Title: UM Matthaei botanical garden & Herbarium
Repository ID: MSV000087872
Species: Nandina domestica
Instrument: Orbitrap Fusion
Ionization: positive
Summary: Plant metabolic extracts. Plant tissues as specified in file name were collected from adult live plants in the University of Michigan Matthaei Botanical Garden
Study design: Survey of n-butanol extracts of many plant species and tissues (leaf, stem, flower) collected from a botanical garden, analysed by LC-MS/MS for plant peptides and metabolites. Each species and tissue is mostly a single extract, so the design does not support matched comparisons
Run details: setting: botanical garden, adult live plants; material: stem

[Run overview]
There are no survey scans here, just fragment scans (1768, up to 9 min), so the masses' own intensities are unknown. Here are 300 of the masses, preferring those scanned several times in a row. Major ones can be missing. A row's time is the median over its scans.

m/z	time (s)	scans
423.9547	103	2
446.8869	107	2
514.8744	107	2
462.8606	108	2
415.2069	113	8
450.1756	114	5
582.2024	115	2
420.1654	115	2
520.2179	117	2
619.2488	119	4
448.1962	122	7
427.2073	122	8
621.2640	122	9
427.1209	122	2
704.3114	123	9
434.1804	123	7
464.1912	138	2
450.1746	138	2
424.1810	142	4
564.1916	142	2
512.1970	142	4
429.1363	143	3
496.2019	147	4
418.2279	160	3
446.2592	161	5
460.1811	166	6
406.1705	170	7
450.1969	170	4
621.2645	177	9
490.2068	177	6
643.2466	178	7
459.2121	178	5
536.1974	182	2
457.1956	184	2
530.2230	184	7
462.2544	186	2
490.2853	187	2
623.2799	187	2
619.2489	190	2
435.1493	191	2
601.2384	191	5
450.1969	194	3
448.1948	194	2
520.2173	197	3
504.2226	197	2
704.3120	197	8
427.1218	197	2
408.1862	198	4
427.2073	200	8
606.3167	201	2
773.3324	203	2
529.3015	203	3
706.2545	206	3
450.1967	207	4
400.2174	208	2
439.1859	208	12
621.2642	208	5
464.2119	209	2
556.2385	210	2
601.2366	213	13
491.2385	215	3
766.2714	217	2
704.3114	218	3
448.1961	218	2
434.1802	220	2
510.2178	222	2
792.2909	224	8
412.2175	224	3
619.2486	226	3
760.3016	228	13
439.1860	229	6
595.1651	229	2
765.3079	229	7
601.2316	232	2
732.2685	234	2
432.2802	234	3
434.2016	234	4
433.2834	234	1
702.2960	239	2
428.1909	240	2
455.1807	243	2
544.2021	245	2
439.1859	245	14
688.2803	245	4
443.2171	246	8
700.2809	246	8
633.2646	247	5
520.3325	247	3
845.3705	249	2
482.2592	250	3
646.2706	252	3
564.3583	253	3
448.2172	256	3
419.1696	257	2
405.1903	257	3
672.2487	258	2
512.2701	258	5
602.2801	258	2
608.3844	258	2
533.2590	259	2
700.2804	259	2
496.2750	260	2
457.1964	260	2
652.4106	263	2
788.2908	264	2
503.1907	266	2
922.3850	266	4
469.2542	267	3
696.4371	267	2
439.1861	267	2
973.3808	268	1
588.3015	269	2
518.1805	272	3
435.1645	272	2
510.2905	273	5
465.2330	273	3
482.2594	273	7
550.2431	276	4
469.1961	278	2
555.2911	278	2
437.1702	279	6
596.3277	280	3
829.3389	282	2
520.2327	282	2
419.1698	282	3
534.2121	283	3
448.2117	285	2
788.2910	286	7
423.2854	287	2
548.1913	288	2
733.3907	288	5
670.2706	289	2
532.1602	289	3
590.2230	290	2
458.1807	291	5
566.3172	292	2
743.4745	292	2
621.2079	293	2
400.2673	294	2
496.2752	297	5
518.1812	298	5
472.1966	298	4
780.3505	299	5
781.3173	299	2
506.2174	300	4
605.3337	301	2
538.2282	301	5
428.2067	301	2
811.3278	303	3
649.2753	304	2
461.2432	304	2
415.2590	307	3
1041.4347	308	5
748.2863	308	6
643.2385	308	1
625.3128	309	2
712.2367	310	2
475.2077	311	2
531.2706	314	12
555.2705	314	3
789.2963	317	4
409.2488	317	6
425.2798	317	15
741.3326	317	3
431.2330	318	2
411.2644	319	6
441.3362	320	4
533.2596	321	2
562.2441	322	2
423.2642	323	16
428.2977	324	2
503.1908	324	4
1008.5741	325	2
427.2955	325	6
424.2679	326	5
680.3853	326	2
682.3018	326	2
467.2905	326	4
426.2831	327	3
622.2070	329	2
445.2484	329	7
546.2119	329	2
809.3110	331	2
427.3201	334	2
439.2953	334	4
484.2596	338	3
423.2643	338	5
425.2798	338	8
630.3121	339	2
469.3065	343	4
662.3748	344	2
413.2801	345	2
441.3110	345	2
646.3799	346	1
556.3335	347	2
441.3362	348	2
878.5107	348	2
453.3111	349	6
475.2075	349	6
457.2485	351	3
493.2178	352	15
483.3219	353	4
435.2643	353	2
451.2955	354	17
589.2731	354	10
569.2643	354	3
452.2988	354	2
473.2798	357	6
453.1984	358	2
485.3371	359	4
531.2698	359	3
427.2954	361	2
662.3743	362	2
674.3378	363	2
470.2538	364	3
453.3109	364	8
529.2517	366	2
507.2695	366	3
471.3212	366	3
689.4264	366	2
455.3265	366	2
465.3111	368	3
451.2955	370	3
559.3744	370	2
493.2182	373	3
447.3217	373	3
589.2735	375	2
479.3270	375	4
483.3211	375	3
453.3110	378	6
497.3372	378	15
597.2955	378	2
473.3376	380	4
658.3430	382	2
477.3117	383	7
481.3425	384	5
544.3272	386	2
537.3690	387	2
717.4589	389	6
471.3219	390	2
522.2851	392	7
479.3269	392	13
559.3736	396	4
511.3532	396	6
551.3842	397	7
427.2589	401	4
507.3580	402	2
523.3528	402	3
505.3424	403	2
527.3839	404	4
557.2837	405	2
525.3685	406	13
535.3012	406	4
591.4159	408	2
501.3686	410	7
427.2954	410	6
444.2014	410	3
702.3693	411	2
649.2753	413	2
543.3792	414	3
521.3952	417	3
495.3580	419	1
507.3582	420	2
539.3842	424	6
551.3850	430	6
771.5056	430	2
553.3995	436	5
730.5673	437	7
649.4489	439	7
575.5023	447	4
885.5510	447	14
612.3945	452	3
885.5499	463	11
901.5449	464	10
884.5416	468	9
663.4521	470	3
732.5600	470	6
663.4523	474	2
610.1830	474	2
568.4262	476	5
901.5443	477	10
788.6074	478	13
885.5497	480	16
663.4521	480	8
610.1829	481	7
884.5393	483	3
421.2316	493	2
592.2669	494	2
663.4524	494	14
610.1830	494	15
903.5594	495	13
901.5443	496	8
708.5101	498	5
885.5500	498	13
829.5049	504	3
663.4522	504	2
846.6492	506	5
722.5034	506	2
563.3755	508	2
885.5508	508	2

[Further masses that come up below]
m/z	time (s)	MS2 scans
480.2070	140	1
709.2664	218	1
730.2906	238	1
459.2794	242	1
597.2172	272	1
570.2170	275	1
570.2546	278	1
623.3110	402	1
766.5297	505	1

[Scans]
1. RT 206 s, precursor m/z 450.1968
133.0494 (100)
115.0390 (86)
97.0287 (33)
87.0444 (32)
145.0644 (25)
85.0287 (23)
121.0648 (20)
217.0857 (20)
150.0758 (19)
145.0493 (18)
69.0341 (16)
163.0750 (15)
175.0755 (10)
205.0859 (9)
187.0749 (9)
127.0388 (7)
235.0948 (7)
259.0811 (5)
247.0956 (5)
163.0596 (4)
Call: [M+NH4]+ of C19H28O11: osmanthuside H, OCC1(O)COC(OCC2OC(OCCc3ccc(O)cc3)C(O)C(O)C2O)C1O, or an isomer much like it. Estimated probability 0.92. Class: Phenols.
Peak formulas, by exact mass:
- 69.0341 = C4H5O+
- 85.0287 = C4H5O2+
- 87.0444 = C4H7O2+
- 97.0287 = C5H5O2+
- 115.0390 = C5H7O3+
- 121.0648 = C8H9O+
- 127.0388 = C6H7O3+
- 133.0494 = C5H9O4+
- 145.0493 = C6H9O4+
- 145.0644 = C10H9O+
- 150.0758 = C5H12NO4+
- 163.0596 = C6H11O5+
- 163.0750 = C10H11O2+
- 175.0755 = C11H11O2+
- 187.0749 = C12H11O2+
- 205.0859 = C12H13O3+
- 217.0857 = C13H13O3+
- 247.0956 = C14H15O4+
- 259.0811 = C11H15O7+

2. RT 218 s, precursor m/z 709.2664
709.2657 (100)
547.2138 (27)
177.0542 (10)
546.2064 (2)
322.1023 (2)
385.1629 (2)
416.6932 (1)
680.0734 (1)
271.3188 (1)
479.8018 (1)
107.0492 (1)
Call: Likely Secoisolariciresinol diglucoside, COc1cc(CC(COC2OC(CO)C(O)C(O)C2O)C(COC2OC(CO)C(O)C(O)C2O)Cc2ccc(O)c(OC)c2)ccc1O or a close isomer (C32H46O16, [M+Na]+). Estimated probability 0.81.
Peak formulas, by exact mass:
- 107.0492 = C7H7O+
- 385.1629 = C20H26NaO6+
- 547.2138 = C26H36NaO11+
- 709.2657 = precursor

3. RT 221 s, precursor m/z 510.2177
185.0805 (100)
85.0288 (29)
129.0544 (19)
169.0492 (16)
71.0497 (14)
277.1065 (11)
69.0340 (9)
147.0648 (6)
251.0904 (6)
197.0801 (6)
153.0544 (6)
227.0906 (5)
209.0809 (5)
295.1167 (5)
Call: Tentatively COc1cc(OC2OC(CO)C(O)C(O)C2OC2OC(C)C(O)C(O)C2O)cc(OC)c1OC or a related isomer (C21H32O13, [M+NH4]+). Estimated probability 0.52.
Peak formulas, by exact mass:
- 69.0340 = C4H5O+
- 71.0497 = C4H7O+
- 85.0288 = C4H5O2+
- 129.0544 = C6H9O3+
- 147.0648 = C6H11O4+
- 153.0544 = C8H9O3+
- 169.0492 = C8H9O4+
- 185.0805 = C9H13O4+
- 197.0801 = C10H13O4+
- 209.0809 = C11H13O4+
- 227.0906 = C11H15O5+
- 251.0904 = C13H15O5+
- 277.1065 = C15H17O5+

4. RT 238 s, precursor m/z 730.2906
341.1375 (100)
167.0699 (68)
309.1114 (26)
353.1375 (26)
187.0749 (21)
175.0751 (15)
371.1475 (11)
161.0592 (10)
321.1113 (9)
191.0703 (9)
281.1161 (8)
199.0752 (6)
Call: Tentatively COc1cc(C2Oc3c(OC)cc(C=CCOC4OC(CO)C(O)C(O)C4O)cc3C2CO)cc(OC)c1OC1OC(CO)C(O)C(O)C1O or a related isomer (C33H44O17, [M+NH4]+). Estimated probability 0.51. Class: 2-arylbenzofuran flavonoids.
Ranked candidates for C33H44O17 [M+NH4]+:
- COc1cc(C2Oc3c(OC)cc(C=CCOC4OC(CO)C(O)C(O)C4O)cc3C2CO)cc(OC)c1OC1OC(CO)C(O)C(O)C1O, p=24%
- none of these, p=76%
Peak formulas, by exact mass:
- 161.0592 = C10H9O2+
- 167.0699 = C9H11O3+
- 175.0751 = C11H11O2+
- 187.0749 = C12H11O2+
- 191.0703 = C11H11O3+
- 199.0752 = C13H11O2+
- 281.1161 = C18H17O3+
- 309.1114 = C19H17O4+
- 321.1113 = C20H17O4+
- 341.1375 = C20H21O5+
- 353.1375 = C21H21O5+
- 371.1475 = C21H23O6+

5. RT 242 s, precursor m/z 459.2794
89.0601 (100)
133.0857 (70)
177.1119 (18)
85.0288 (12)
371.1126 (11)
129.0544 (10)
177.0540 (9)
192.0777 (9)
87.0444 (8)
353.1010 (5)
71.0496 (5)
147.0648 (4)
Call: Likely decaethylene glycol, OCCOCCOCCOCCOCCOCCOCCOCCOCCOCCO (C20H42O11, [M+H]+). Estimated probability 0.87. Class: Organooxygen compounds.
Ranked candidates for C20H42O11 [M+H]+:
- decaethylene glycol, OCCOCCOCCOCCOCCOCCOCCOCCOCCOCCO, p=87%
- none of these, p=13%
Peak formulas, by exact mass:
- 71.0496 = C4H7O+
- 85.0288 = C4H5O2+
- 87.0444 = C4H7O2+
- 89.0601 = C4H9O2+ (*CCOCCO)
- 129.0544 = C6H9O3+
- 133.0857 = C6H13O3+ (*CCOCCOCCO)
- 147.0648 = C6H11O4+
- 177.1119 = C8H17O4+ (*CCOCCOCCOCCO)

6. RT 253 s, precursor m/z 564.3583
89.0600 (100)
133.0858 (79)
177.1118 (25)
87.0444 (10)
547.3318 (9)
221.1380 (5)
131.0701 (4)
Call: Neutral formula C24H50O13 ([M+NH4]+); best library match dodecaethylene glycol, SMILES OCCOCCOCCOCCOCCOCCOCCOCCOCCOCCOCCOCCO. Class: Organooxygen compounds.
Peak formulas, by exact mass:
- 87.0444 = C4H7O2+
- 89.0600 = C4H9O2+ (*CCOCCO)
- 131.0701 = C6H11O3+
- 133.0858 = C6H13O3+ (*CCOCCOCCO)
- 177.1118 = C8H17O4+ (*CCOCCOCCOCCO)
- 221.1380 = C10H21O5+ (*CCOCCOCCOCCOCCO)
- 547.3318 = C24H51O13+

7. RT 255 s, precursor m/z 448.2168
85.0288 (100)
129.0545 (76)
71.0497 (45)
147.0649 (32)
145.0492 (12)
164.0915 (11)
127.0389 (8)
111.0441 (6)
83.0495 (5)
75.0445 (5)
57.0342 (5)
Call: Tentatively CC1OC(OC2C(O)C(CO)OC(OCCc3ccccc3)C2O)C(O)C(O)C1O or a related isomer (C20H30O10, [M+NH4]+). Estimated probability 0.52. Class: Organooxygen compounds.
Peak formulas, by exact mass:
- 57.0342 = C3H5O+
- 71.0497 = C4H7O+
- 75.0445 = C3H7O2+
- 83.0495 = C5H7O+
- 85.0288 = C4H5O2+
- 111.0441 = C6H7O2+
- 127.0389 = C6H7O3+
- 129.0545 = C6H9O3+
- 145.0492 = C6H9O4+
- 147.0649 = C6H11O4+
- 164.0915 = C6H14NO4+

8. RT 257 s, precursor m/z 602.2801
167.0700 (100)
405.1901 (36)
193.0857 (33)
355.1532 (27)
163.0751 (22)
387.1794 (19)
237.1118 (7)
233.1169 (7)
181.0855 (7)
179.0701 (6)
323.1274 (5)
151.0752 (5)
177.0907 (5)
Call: Tentatively COc1cc(CC(CO)C(COC2OC(CO)C(O)C(O)C2O)Cc2cc(OC)c(O)c(OC)c2)cc(OC)c1O or a related isomer (C28H40O13, [M+NH4]+). Estimated probability 0.51. Class: Lignan glycosides.
Ranked candidates for C28H40O13 [M+NH4]+:
- COc1cc(CC(CO)C(COC2OC(CO)C(O)C(O)C2O)Cc2cc(OC)c(O)c(OC)c2)cc(OC)c1O, p=23%
- COCC(Cc1cc(OC)c(O)c(OC)c1)C(COC1OC(CO)C(O)C(O)C1O)Cc1cc(O)c(O)c(OC)c1, p=4%
- COc1cc(CC(CO)C(CO)Cc2cc(OC)c(OC3OC(CO)C(O)C(O)C3O)c(OC)c2)cc(OC)c1O, p=3%
- none of these, p=70%
Peak formulas, by exact mass:
- 151.0752 = C9H11O2+
- 163.0751 = C10H11O2+
- 167.0700 = C9H11O3+
- 177.0907 = C11H13O2+
- 179.0701 = C10H11O3+
- 181.0855 = C10H13O3+
- 193.0857 = C11H13O3+
- 233.1169 = C14H17O3+
- 237.1118 = C13H17O4+
- 323.1274 = C20H19O4+
- 405.1901 = C22H29O7+

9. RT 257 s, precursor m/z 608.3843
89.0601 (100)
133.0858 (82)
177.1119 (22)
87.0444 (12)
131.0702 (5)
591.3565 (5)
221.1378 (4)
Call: C26H54O14, [M+NH4]+: HO-PEG13-OH or an isomer (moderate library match). C(COCCOCCOCCOCCOCCOCCOCCOCCOCCO)OCCOCCOCCO.
Peak formulas, by exact mass:
- 87.0444 = C4H7O2+
- 89.0601 = C4H9O2+
- 133.0858 = C6H13O3+
- 177.1119 = C8H17O4+
- 221.1378 = C10H21O5+

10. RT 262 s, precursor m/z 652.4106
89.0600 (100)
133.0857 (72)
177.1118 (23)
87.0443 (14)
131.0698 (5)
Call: Tentative: HO-PEG14-OH (C28H58O15, [M+NH4]+), OCCOCCOCCOCCOCCOCCOCCOCCOCCOCCOCCOCCOCCOCCO, or a close isomer.
Peak formulas, by exact mass:
- 87.0443 = C4H7O2+
- 89.0600 = C4H9O2+
- 131.0698 = C6H11O3+
- 133.0857 = C6H13O3+
- 177.1118 = C8H17O4+

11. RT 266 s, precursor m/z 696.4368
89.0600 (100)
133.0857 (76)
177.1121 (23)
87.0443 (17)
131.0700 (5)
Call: Likely HO-PEG15-OH, OCCOCCOCCOCCOCCOCCOCCOCCOCCOCCOCCOCCOCCOCCOCCO (C30H62O16, [M+NH4]+). Estimated probability 0.89. Class: Organooxygen compounds.
Ranked candidates for C30H62O16 [M+NH4]+:
- HO-PEG15-OH, OCCOCCOCCOCCOCCOCCOCCOCCOCCOCCOCCOCCOCCOCCOCCO, p=89%
- none of these, p=11%
Peak formulas, by exact mass:
- 87.0443 = C4H7O2+
- 89.0600 = C4H9O2+ (*CCOCCO)
- 131.0700 = C6H11O3+
- 133.0857 = C6H13O3+ (*CCOCCOCCO)
- 177.1121 = C8H17O4+ (*CCOCCOCCOCCO)

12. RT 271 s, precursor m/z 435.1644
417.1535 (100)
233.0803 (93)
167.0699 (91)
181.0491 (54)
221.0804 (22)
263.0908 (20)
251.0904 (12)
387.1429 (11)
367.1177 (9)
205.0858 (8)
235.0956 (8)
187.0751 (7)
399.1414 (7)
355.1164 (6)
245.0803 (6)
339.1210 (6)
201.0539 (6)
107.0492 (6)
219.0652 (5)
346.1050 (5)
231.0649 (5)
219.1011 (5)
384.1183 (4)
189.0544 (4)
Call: Tentatively Ciwujiatone, COc1cc(C(=O)C2COC(c3cc(OC)c(O)c(OC)c3)C2CO)cc(OC)c1O or a related isomer (C22H26O9, [M+H]+). Estimated probability 0.52. Class: Furanoid lignans.
Ranked candidates for C22H26O9 [M+H]+:
- Ciwujiatone, COc1cc(C(=O)C2COC(c3cc(OC)c(O)c(OC)c3)C2CO)cc(OC)c1O, p=38%
- COc1cc(C2OCC3C2COC3(O)c2cc(OC)c(O)c(OC)c2)cc(OC)c1O (in silico), p=3%
- none of these, p=59%
Peak formulas, by exact mass:
- 107.0492 = C7H7O+
- 167.0699 = C9H11O3+
- 181.0491 = C9H9O4+
- 187.0751 = C12H11O2+
- 189.0544 = C11H9O3+
- 201.0539 = C12H9O3+
- 205.0858 = C12H13O3+
- 219.0652 = C12H11O4+
- 219.1011 = C13H15O3+
- 221.0804 = C12H13O4+
- 231.0649 = C13H11O4+
- 233.0803 = C13H13O4+
- 235.0956 = C13H15O4+
- 245.0803 = C14H13O4+
- 251.0904 = C13H15O5+
- 263.0908 = C14H15O5+
- 355.1164 = C20H19O6+
- 367.1177 = C21H19O6+
- 387.1429 = C21H23O7+
- 417.1535 = C22H25O8+

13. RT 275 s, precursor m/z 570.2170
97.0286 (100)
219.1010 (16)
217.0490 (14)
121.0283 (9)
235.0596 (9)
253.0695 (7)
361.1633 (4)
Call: Tentatively O=C(OCC1(O)COC(OC2C(Oc3ccc(CCO)cc3)OC(CO)C(O)C2O)C1O)c1ccc(O)cc1 or a related isomer (C26H32O13, [M+NH4]+). Estimated probability 0.52. Class: Organooxygen compounds.
Peak formulas, by exact mass:
- 97.0286 = C5H5O2+
- 121.0283 = C7H5O2+
- 217.0490 = C12H9O4+
- 219.1010 = C13H15O3+
- 235.0596 = C12H11O5+
- 253.0695 = C12H13O6+
- 361.1633 = C20H25O6+

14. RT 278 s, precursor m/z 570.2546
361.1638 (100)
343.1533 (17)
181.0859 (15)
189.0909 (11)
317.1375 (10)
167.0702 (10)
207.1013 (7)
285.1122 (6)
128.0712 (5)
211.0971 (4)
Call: Tentatively COc1cc(C2Oc3c(OC)cc(CCCO)cc3C2COC2OC(CO)C(O)C(O)C2O)cc(OC)c1O or a related isomer (C27H36O12, [M+NH4]+). Estimated probability 0.52. Class: 2-arylbenzofuran flavonoids.
Peak formulas, by exact mass:
- 167.0702 = C9H11O3+
- 181.0859 = C10H13O3+
- 189.0909 = C12H13O2+
- 207.1013 = C12H15O3+
- 211.0971 = C11H15O4+
- 285.1122 = C17H17O4+
- 317.1375 = C18H21O5+
- 343.1533 = C20H23O5+
- 361.1638 = C20H25O6+

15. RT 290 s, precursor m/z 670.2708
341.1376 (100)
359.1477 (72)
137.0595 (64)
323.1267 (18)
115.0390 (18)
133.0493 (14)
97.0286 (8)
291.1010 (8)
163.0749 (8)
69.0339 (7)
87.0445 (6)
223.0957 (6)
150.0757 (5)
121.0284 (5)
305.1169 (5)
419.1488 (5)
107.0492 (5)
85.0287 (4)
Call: Tentatively Matairesinol 4'-[apiosyl-(1->2)-glucoside], COc1cc(CC2C(=O)OCC2Cc2ccc(OC3OC(CO)C(O)C(O)C3OC3OCC(O)(CO)C3O)c(OC)c2)ccc1O or a related isomer (C31H40O15, [M+NH4]+). Estimated probability 0.52. Class: Lignan glycosides.
Peak formulas, by exact mass:
- 69.0339 = C4H5O+
- 85.0287 = C4H5O2+
- 87.0445 = C4H7O2+
- 97.0286 = C5H5O2+
- 107.0492 = C7H7O+
- 115.0390 = C5H7O3+
- 121.0284 = C7H5O2+
- 133.0493 = C5H9O4+
- 137.0595 = C8H9O2+
- 150.0757 = C5H12NO4+
- 163.0749 = C10H11O2+
- 223.0957 = C12H15O4+
- 291.1010 = C19H15O3+
- 305.1169 = C20H17O3+
- 323.1267 = C20H19O4+
- 341.1376 = C20H21O5+
- 359.1477 = C20H23O6+

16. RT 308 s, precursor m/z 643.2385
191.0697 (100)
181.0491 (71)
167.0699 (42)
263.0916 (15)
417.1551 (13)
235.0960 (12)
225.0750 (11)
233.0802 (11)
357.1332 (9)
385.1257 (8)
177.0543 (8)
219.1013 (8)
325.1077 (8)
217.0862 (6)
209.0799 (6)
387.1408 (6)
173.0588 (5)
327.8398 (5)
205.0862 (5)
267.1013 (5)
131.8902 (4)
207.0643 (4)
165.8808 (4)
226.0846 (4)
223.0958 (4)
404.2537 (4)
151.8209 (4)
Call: Formula C33H38O13, ion [M+H]+. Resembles HDPP-syringaresinol (COc1cc(C(=O)C(CO)Oc2c(OC)cc(C3OCC4C(c5cc(OC)c(O)c(OC)c5)OCC34)cc2OC)cc(OC)c1O) but not peak for peak; possibly an isomer.
Peak formulas, by exact mass:
- 167.0699 = C9H11O3+
- 173.0588 = C11H9O2+
- 181.0491 = C9H9O4+
- 191.0697 = C11H11O3+
- 205.0862 = C12H13O3+
- 207.0643 = C11H11O4+
- 209.0799 = C11H13O4+
- 217.0862 = C13H13O3+
- 219.1013 = C13H15O3+
- 225.0750 = C11H13O5+
- 233.0802 = C13H13O4+
- 235.0960 = C13H15O4+
- 263.0916 = C14H15O5+
- 267.1013 = C17H15O3+
- 325.1077 = C19H17O5+
- 357.1332 = C20H21O6+
- 417.1551 = C22H25O8+

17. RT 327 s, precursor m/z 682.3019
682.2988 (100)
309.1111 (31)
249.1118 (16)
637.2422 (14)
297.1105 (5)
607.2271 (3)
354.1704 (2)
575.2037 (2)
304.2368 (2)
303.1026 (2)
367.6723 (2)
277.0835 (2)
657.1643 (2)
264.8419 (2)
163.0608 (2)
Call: Likely Beclabuvir, COc1ccc2c(c1)C1CC1(C(=O)N1C3CCC1CN(C)C3)Cn1c-2c(C2CCCCC2)c2ccc(C(=O)NS(=O)(=O)N(C)C)cc21 (C36H45N5O5S, [M+Na]+). Estimated probability 0.83.
Peak formulas, by exact mass:
- 303.1026 = C15H20NaO3S+
- 682.2988 = precursor

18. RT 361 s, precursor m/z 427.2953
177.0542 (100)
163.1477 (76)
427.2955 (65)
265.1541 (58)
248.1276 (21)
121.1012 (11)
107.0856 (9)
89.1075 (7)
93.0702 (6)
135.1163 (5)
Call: Tentatively COc1cc(C=CC(=O)NCCCCNC23CC4CC(C)(CC(C)(C4)C2)C3)ccc1O or a related isomer (C26H38N2O3, [M+H]+). Estimated probability 0.52. Class: Cinnamic acids and derivatives.
Ranked candidates for C26H38N2O3 [M+H]+:
- COc1cc(C=CC(=O)NCCCCNC23CC4CC(C)(CC(C)(C4)C2)C3)ccc1O, p=37%
- none of these, p=63%
Peak formulas, by exact mass:
- 89.1075 = C4H13N2+
- 93.0702 = C7H9+
- 107.0856 = C8H11+
- 121.1012 = C9H13+
- 135.1163 = C10H15+
- 163.1477 = C12H19+
- 248.1276 = C14H18NO3+
- 265.1541 = C14H21N2O3+
- 427.2955 = precursor

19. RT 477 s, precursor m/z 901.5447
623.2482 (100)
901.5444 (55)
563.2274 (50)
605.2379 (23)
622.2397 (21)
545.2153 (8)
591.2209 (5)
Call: Tentatively C=CC1=C(C)C2=NC1=CC1=NC(=C(CC)C1=CO)C=c1[nH]c3c(c1C)C(=O)C(O)(C(=O)OC)C=3C1=NC(=C2)C(C)C1CCC(=O)OCC=C(C)CCCC(C)CCCC(C)CCCC(C)C or a related isomer (C55H72N4O7, [M+H]+). Estimated probability 0.51.
Peak formulas, by exact mass:
- 563.2274 = C33H31N4O5+
- 605.2379 = C35H33N4O6+
- 622.2397 = C35H34N4O7+•
- 623.2482 = C35H35N4O7+
- 901.5444 = precursor

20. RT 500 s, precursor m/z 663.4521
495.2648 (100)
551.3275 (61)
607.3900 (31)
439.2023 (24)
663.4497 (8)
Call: Tris(2,4-di-tert-butylphenyl)phosphate, C42H63O4P, [M+H]+, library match (level 2). SMILES CC(C)(C)c1ccc(OP(=O)(Oc2ccc(C(C)(C)C)cc2C(C)(C)C)Oc2ccc(C(C)(C)C)cc2C(C)(C)C)c(C(C)(C)C)c1. Compound class: Organic acids and derivatives > Organic phosphoric acids and derivatives.
Peak formulas, by exact mass:
- 439.2023 = C26H32O4P+
- 495.2648 = C30H40O4P+
- 551.3275 = C34H48O4P+
- 607.3900 = C38H56O4P+
- 663.4497 = precursor

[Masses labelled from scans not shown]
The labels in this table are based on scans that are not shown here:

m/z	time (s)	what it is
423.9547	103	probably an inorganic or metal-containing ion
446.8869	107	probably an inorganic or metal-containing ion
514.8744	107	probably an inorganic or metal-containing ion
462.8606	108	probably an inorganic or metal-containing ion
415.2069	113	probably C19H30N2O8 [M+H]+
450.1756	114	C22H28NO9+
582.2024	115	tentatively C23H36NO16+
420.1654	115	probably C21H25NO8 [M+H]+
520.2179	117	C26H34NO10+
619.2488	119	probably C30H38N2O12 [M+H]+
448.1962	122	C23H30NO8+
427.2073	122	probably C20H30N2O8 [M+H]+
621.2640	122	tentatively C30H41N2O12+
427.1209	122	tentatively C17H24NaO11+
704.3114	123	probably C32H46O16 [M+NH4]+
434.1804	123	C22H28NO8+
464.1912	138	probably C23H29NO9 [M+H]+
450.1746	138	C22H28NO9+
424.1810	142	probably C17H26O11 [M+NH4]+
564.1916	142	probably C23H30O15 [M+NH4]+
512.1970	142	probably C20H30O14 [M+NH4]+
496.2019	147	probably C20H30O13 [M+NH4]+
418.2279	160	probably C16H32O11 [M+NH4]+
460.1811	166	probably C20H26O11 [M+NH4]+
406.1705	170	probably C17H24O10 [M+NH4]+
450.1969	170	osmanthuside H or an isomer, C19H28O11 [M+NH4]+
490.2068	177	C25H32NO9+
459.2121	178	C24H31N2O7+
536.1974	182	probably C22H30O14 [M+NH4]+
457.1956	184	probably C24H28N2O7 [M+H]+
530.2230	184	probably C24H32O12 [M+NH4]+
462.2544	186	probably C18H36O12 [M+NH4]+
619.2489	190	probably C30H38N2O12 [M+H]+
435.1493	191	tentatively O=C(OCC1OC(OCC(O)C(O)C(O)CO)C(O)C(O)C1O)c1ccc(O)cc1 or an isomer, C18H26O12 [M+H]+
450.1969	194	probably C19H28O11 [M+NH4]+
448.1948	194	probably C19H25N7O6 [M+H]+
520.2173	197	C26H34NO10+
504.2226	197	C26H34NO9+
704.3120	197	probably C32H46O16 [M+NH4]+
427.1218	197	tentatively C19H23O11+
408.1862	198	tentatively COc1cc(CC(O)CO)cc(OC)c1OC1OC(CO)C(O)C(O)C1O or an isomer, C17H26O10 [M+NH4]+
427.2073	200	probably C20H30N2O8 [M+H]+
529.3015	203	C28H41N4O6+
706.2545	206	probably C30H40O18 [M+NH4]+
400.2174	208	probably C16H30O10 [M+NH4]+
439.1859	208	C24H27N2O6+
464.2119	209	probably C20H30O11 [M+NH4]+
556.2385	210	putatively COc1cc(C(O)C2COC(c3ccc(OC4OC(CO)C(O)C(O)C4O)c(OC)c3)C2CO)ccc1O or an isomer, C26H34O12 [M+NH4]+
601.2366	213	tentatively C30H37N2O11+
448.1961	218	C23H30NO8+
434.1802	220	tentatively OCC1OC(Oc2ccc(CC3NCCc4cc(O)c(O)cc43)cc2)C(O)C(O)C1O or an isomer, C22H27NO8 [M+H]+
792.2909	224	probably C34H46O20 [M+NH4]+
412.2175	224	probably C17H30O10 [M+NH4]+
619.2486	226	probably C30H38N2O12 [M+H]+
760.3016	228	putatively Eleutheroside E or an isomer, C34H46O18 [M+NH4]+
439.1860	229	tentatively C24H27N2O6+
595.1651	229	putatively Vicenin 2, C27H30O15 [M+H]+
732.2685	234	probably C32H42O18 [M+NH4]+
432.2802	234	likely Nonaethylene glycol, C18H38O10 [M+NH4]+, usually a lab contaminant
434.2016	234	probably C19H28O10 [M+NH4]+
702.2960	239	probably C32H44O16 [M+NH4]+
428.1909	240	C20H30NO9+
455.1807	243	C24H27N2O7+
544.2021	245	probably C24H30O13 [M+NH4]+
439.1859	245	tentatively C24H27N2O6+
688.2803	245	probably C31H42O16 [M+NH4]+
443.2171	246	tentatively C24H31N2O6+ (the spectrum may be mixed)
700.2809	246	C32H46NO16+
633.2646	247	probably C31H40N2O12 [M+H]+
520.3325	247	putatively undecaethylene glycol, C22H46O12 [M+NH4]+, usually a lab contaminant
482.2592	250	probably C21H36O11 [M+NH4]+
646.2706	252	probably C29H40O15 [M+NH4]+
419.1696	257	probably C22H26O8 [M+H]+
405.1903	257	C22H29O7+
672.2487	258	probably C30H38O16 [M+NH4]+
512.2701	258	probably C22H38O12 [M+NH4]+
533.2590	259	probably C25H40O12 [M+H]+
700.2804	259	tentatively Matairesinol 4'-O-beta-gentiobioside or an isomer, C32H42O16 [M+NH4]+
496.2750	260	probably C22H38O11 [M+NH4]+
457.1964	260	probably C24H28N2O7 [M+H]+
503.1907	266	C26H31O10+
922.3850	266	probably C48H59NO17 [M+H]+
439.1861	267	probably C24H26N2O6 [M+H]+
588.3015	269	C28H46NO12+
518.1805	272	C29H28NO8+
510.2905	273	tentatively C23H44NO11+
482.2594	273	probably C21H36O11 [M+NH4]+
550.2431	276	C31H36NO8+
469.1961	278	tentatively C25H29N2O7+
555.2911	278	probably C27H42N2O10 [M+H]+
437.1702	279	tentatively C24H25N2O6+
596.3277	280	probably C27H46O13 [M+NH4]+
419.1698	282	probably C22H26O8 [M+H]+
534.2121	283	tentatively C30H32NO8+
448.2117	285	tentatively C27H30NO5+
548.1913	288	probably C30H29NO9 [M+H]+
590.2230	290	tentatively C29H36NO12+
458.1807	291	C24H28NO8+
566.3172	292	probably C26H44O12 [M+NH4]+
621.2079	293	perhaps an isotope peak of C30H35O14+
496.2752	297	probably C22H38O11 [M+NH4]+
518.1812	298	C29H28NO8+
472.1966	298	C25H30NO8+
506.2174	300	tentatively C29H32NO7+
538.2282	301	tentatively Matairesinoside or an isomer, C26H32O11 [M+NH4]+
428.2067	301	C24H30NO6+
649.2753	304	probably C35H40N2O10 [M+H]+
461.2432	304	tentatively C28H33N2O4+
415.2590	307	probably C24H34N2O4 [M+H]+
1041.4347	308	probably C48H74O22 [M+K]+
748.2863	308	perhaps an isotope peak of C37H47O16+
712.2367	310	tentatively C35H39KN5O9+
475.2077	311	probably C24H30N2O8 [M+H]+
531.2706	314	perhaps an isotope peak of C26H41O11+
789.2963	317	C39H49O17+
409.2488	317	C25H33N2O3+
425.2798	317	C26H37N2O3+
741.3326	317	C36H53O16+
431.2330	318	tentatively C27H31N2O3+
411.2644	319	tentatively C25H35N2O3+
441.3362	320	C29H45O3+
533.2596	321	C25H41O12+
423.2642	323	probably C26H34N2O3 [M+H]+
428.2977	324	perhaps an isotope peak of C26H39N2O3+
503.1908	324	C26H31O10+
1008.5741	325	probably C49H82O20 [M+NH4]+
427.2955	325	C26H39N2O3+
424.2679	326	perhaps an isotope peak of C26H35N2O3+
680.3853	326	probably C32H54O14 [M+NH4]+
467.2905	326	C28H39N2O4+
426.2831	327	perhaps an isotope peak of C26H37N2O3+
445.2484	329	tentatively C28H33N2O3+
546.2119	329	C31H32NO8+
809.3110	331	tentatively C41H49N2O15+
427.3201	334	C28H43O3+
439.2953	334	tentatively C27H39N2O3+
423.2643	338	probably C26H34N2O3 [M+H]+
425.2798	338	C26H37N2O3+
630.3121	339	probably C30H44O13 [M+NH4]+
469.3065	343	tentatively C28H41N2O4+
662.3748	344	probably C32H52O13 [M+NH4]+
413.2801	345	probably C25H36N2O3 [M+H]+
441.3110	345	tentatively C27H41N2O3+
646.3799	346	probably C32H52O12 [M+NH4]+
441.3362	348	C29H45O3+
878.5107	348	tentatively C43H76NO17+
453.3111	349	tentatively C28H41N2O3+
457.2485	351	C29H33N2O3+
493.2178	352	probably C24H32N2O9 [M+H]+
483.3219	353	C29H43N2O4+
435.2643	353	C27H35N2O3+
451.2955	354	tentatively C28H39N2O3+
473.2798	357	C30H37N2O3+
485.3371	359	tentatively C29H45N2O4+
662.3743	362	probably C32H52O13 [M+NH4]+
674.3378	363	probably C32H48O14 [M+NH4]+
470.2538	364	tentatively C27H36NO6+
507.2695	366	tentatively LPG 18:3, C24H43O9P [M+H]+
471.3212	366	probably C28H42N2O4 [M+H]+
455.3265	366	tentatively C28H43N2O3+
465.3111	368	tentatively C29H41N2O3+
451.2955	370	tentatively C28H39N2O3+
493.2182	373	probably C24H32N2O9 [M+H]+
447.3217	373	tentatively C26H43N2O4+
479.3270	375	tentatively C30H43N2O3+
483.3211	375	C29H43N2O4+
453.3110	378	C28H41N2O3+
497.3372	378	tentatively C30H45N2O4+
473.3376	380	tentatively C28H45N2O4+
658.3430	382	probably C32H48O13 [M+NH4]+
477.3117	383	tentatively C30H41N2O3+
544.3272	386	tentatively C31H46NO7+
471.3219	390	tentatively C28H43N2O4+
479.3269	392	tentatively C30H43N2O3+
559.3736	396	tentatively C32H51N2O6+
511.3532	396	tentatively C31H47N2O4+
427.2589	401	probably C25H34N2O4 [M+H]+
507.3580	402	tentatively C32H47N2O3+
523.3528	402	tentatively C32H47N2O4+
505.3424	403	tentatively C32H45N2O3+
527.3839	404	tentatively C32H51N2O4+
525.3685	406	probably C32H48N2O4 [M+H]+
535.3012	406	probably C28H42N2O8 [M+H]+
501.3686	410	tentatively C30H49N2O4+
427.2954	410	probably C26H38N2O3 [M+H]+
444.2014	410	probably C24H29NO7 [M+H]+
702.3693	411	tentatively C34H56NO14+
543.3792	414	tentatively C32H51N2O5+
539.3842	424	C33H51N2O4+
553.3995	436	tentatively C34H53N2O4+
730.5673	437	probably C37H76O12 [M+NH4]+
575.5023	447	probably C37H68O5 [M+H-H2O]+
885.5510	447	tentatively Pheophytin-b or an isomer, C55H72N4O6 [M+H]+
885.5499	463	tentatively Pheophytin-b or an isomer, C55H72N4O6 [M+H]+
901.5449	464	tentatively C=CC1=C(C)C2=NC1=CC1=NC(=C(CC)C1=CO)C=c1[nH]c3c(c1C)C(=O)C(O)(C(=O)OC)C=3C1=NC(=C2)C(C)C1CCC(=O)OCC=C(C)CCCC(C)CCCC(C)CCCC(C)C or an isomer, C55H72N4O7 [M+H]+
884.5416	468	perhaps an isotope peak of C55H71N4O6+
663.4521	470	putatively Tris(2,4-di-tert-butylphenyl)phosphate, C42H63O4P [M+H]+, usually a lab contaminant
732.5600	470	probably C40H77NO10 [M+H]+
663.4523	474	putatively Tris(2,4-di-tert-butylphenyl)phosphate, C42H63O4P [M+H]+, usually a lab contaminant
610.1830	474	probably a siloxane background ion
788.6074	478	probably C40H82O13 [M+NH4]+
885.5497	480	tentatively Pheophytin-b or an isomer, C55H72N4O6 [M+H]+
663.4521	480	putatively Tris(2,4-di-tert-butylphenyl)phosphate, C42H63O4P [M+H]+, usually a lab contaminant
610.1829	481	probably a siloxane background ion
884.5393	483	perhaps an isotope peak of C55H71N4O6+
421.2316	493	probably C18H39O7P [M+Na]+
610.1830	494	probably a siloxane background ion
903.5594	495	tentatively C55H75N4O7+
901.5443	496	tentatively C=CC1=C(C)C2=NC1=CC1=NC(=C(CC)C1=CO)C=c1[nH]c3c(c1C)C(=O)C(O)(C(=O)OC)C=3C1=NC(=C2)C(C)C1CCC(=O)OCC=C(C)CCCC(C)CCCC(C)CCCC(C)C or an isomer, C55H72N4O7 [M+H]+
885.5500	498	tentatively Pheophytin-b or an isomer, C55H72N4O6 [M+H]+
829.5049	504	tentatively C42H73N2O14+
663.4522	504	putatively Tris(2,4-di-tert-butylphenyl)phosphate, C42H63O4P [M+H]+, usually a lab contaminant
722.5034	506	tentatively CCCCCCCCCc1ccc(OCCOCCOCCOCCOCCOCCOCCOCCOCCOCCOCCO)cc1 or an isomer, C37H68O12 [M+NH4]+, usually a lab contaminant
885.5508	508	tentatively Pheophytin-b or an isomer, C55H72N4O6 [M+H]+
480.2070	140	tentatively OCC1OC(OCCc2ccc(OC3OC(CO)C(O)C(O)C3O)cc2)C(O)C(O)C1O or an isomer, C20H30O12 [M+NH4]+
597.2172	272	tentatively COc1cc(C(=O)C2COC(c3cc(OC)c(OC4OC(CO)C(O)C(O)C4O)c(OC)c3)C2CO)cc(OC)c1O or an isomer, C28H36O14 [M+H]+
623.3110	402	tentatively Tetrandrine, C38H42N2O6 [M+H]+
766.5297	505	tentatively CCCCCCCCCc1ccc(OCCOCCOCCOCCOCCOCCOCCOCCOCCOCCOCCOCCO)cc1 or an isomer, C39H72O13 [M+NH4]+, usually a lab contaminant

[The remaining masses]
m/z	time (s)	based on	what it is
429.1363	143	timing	probably [M+Na]+ of the molecule that gives 424.1810 (C17H26O11)
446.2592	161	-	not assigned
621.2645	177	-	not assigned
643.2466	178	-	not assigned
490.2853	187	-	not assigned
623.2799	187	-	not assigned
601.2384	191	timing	probably [M+H-H2O]+ of the molecule that gives 619.2489 (C30H38N2O12)
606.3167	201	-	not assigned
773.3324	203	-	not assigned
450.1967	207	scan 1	osmanthuside H or an isomer, C19H28O11 [M+NH4]+
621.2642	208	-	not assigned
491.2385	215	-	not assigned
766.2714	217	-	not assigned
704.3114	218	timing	probably [M+NH4]+ of the molecule that gives 709.2664 (likely Secoisolariciresinol diglucoside or an isomer)
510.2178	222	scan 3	tentatively COc1cc(OC2OC(CO)C(O)C(O)C2OC2OC(C)C(O)C(O)C2O)cc(OC)c1OC or an isomer, C21H32O13 [M+NH4]+
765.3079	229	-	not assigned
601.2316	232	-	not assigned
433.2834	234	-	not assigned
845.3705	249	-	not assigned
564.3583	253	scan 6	putatively dodecaethylene glycol, C24H50O13 [M+NH4]+, usually a lab contaminant
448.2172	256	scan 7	tentatively CC1OC(OC2C(O)C(CO)OC(OCCc3ccccc3)C2O)C(O)C(O)C1O or an isomer, C20H30O10 [M+NH4]+
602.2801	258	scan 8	tentatively COc1cc(CC(CO)C(COC2OC(CO)C(O)C(O)C2O)Cc2cc(OC)c(O)c(OC)c2)cc(OC)c1O or an isomer, C28H40O13 [M+NH4]+
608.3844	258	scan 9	tentatively HO-PEG13-OH or an isomer, C26H54O14 [M+NH4]+, usually a lab contaminant
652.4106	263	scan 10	tentatively HO-PEG14-OH or an isomer, C28H58O15 [M+NH4]+, usually a lab contaminant
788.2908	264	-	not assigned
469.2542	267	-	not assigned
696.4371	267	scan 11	likely HO-PEG15-OH, C30H62O16 [M+NH4]+, usually a lab contaminant
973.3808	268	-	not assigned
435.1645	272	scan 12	tentatively Ciwujiatone or an isomer, C22H26O9 [M+H]+
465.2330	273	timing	probably [M+H]+ of the molecule that gives 482.2594 (C21H36O11)
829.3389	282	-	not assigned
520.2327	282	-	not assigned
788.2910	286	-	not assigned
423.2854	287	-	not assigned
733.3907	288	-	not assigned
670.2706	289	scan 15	tentatively Matairesinol 4'-[apiosyl-(1->2)-glucoside] or an isomer, C31H40O15 [M+NH4]+
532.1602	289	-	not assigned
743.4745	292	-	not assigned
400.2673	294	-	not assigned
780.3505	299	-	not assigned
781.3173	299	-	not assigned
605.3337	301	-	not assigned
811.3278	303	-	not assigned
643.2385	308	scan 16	tentatively HDPP-syringaresinol or an isomer, C33H38O13 [M+H]+
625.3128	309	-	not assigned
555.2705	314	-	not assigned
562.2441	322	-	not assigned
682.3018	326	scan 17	likely Beclabuvir, C36H45N5O5S [M+Na]+
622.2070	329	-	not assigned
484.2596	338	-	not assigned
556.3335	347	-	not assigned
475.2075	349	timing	probably [M+H-H2O]+ of the molecule that gives 493.2178 (C24H32N2O9)
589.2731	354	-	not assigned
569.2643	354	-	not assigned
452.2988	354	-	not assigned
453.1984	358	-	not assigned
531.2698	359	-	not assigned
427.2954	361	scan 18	tentatively COc1cc(C=CC(=O)NCCCCNC23CC4CC(C)(CC(C)(C4)C2)C3)ccc1O or an isomer, C26H38N2O3 [M+H]+
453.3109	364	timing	probably [M+H-H2O]+ of the molecule that gives 471.3212 (C28H42N2O4)
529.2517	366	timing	probably [M+Na]+ of the molecule that gives 507.2695 (tentatively LPG 18:3)
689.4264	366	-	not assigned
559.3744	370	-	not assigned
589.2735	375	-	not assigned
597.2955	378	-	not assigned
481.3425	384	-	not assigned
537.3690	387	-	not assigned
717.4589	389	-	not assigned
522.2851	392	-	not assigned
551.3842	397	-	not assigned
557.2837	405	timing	probably [M+Na]+ of the molecule that gives 535.3012 (C28H42N2O8)
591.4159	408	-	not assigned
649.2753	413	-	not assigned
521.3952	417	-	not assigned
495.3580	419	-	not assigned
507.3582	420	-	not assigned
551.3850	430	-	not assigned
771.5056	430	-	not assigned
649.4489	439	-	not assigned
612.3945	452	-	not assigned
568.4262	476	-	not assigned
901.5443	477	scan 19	tentatively C=CC1=C(C)C2=NC1=CC1=NC(=C(CC)C1=CO)C=c1[nH]c3c(c1C)C(=O)C(O)(C(=O)OC)C=3C1=NC(=C2)C(C)C1CCC(=O)OCC=C(C)CCCC(C)CCCC(C)CCCC(C)C or an isomer, C55H72N4O7 [M+H]+
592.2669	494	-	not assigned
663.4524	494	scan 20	putatively Tris(2,4-di-tert-butylphenyl)phosphate, C42H63O4P [M+H]+, usually a lab contaminant
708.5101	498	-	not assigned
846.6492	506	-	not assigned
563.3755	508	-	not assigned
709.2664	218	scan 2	likely Secoisolariciresinol diglucoside or an isomer, C32H46O16 [M+Na]+
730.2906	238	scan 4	tentatively COc1cc(C2Oc3c(OC)cc(C=CCOC4OC(CO)C(O)C(O)C4O)cc3C2CO)cc(OC)c1OC1OC(CO)C(O)C(O)C1O or an isomer, C33H44O17 [M+NH4]+
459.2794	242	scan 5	likely decaethylene glycol, C20H42O11 [M+H]+, usually a lab contaminant
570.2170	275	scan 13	tentatively O=C(OCC1(O)COC(OC2C(Oc3ccc(CCO)cc3)OC(CO)C(O)C2O)C1O)c1ccc(O)cc1 or an isomer, C26H32O13 [M+NH4]+
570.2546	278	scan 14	tentatively COc1cc(C2Oc3c(OC)cc(CCCO)cc3C2COC2OC(CO)C(O)C(O)C2O)cc(OC)c1O or an isomer, C27H36O12 [M+NH4]+

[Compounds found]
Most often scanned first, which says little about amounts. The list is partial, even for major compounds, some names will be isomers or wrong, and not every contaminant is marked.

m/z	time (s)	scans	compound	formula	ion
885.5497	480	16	tentatively Pheophytin-b or an isomer	C55H72N4O6	[M+H]+
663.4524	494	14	putatively Tris(2,4-di-tert-butylphenyl)phosphate, usually a lab contaminant	C42H63O4P	[M+H]+
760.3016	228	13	putatively Eleutheroside E or an isomer	C34H46O18	[M+NH4]+
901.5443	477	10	tentatively C=CC1=C(C)C2=NC1=CC1=NC(=C(CC)C1=CO)C=c1[nH]c3c(c1C)C(=O)C(O)(C(=O)OC)C=3C1=NC(=C2)C(C)C1CCC(=O)OCC=C(C)CCCC(C)CCCC(C)CCCC(C)C or an isomer	C55H72N4O7	[M+H]+
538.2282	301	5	tentatively Matairesinoside or an isomer	C26H32O11	[M+NH4]+
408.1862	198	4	tentatively COc1cc(CC(O)CO)cc(OC)c1OC1OC(CO)C(O)C(O)C1O or an isomer	C17H26O10	[M+NH4]+
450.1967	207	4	osmanthuside H or an isomer	C19H28O11	[M+NH4]+
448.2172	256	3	tentatively CC1OC(OC2C(O)C(CO)OC(OCCc3ccccc3)C2O)C(O)C(O)C1O or an isomer	C20H30O10	[M+NH4]+
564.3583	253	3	putatively dodecaethylene glycol, usually a lab contaminant	C24H50O13	[M+NH4]+
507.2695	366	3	tentatively LPG 18:3	C24H43O9P	[M+H]+
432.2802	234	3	likely Nonaethylene glycol, usually a lab contaminant	C18H38O10	[M+NH4]+
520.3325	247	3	putatively undecaethylene glycol, usually a lab contaminant	C22H46O12	[M+NH4]+
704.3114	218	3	likely Secoisolariciresinol diglucoside or an isomer	C32H46O16	probably [M+NH4]+
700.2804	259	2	tentatively Matairesinol 4'-O-beta-gentiobioside or an isomer	C32H42O16	[M+NH4]+
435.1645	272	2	tentatively Ciwujiatone or an isomer	C22H26O9	[M+H]+
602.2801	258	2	tentatively COc1cc(CC(CO)C(COC2OC(CO)C(O)C(O)C2O)Cc2cc(OC)c(O)c(OC)c2)cc(OC)c1O or an isomer	C28H40O13	[M+NH4]+
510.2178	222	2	tentatively COc1cc(OC2OC(CO)C(O)C(O)C2OC2OC(C)C(O)C(O)C2O)cc(OC)c1OC or an isomer	C21H32O13	[M+NH4]+
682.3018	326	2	likely Beclabuvir	C36H45N5O5S	[M+Na]+
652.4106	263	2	tentatively HO-PEG14-OH or an isomer, usually a lab contaminant	C28H58O15	[M+NH4]+
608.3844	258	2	tentatively HO-PEG13-OH or an isomer, usually a lab contaminant	C26H54O14	[M+NH4]+
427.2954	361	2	tentatively COc1cc(C=CC(=O)NCCCCNC23CC4CC(C)(CC(C)(C4)C2)C3)ccc1O or an isomer	C26H38N2O3	[M+H]+
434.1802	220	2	tentatively OCC1OC(Oc2ccc(CC3NCCc4cc(O)c(O)cc43)cc2)C(O)C(O)C1O or an isomer	C22H27NO8	[M+H]+
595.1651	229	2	putatively Vicenin 2	C27H30O15	[M+H]+
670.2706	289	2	tentatively Matairesinol 4'-[apiosyl-(1->2)-glucoside] or an isomer	C31H40O15	[M+NH4]+
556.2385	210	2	putatively COc1cc(C(O)C2COC(c3ccc(OC4OC(CO)C(O)C(O)C4O)c(OC)c3)C2CO)ccc1O or an isomer	C26H34O12	[M+NH4]+
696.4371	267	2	likely HO-PEG15-OH, usually a lab contaminant	C30H62O16	[M+NH4]+
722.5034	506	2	tentatively CCCCCCCCCc1ccc(OCCOCCOCCOCCOCCOCCOCCOCCOCCOCCOCCO)cc1 or an isomer, usually a lab contaminant	C37H68O12	[M+NH4]+
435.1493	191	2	tentatively O=C(OCC1OC(OCC(O)C(O)C(O)CO)C(O)C(O)C1O)c1ccc(O)cc1 or an isomer	C18H26O12	[M+H]+
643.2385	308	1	tentatively HDPP-syringaresinol or an isomer	C33H38O13	[M+H]+
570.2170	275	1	tentatively O=C(OCC1(O)COC(OC2C(Oc3ccc(CCO)cc3)OC(CO)C(O)C2O)C1O)c1ccc(O)cc1 or an isomer	C26H32O13	[M+NH4]+
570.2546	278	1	tentatively COc1cc(C2Oc3c(OC)cc(CCCO)cc3C2COC2OC(CO)C(O)C(O)C2O)cc(OC)c1O or an isomer	C27H36O12	[M+NH4]+
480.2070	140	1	tentatively OCC1OC(OCCc2ccc(OC3OC(CO)C(O)C(O)C3O)cc2)C(O)C(O)C1O or an isomer	C20H30O12	[M+NH4]+
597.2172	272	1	tentatively COc1cc(C(=O)C2COC(c3cc(OC)c(OC4OC(CO)C(O)C(O)C4O)c(OC)c3)C2CO)cc(OC)c1O or an isomer	C28H36O14	[M+H]+
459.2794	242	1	likely decaethylene glycol, usually a lab contaminant	C20H42O11	[M+H]+
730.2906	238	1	tentatively COc1cc(C2Oc3c(OC)cc(C=CCOC4OC(CO)C(O)C(O)C4O)cc3C2CO)cc(OC)c1OC1OC(CO)C(O)C(O)C1O or an isomer	C33H44O17	[M+NH4]+
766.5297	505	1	tentatively CCCCCCCCCc1ccc(OCCOCCOCCOCCOCCOCCOCCOCCOCCOCCOCCOCCO)cc1 or an isomer, usually a lab contaminant	C39H72O13	[M+NH4]+
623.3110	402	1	tentatively Tetrandrine	C38H42N2O6	[M+H]+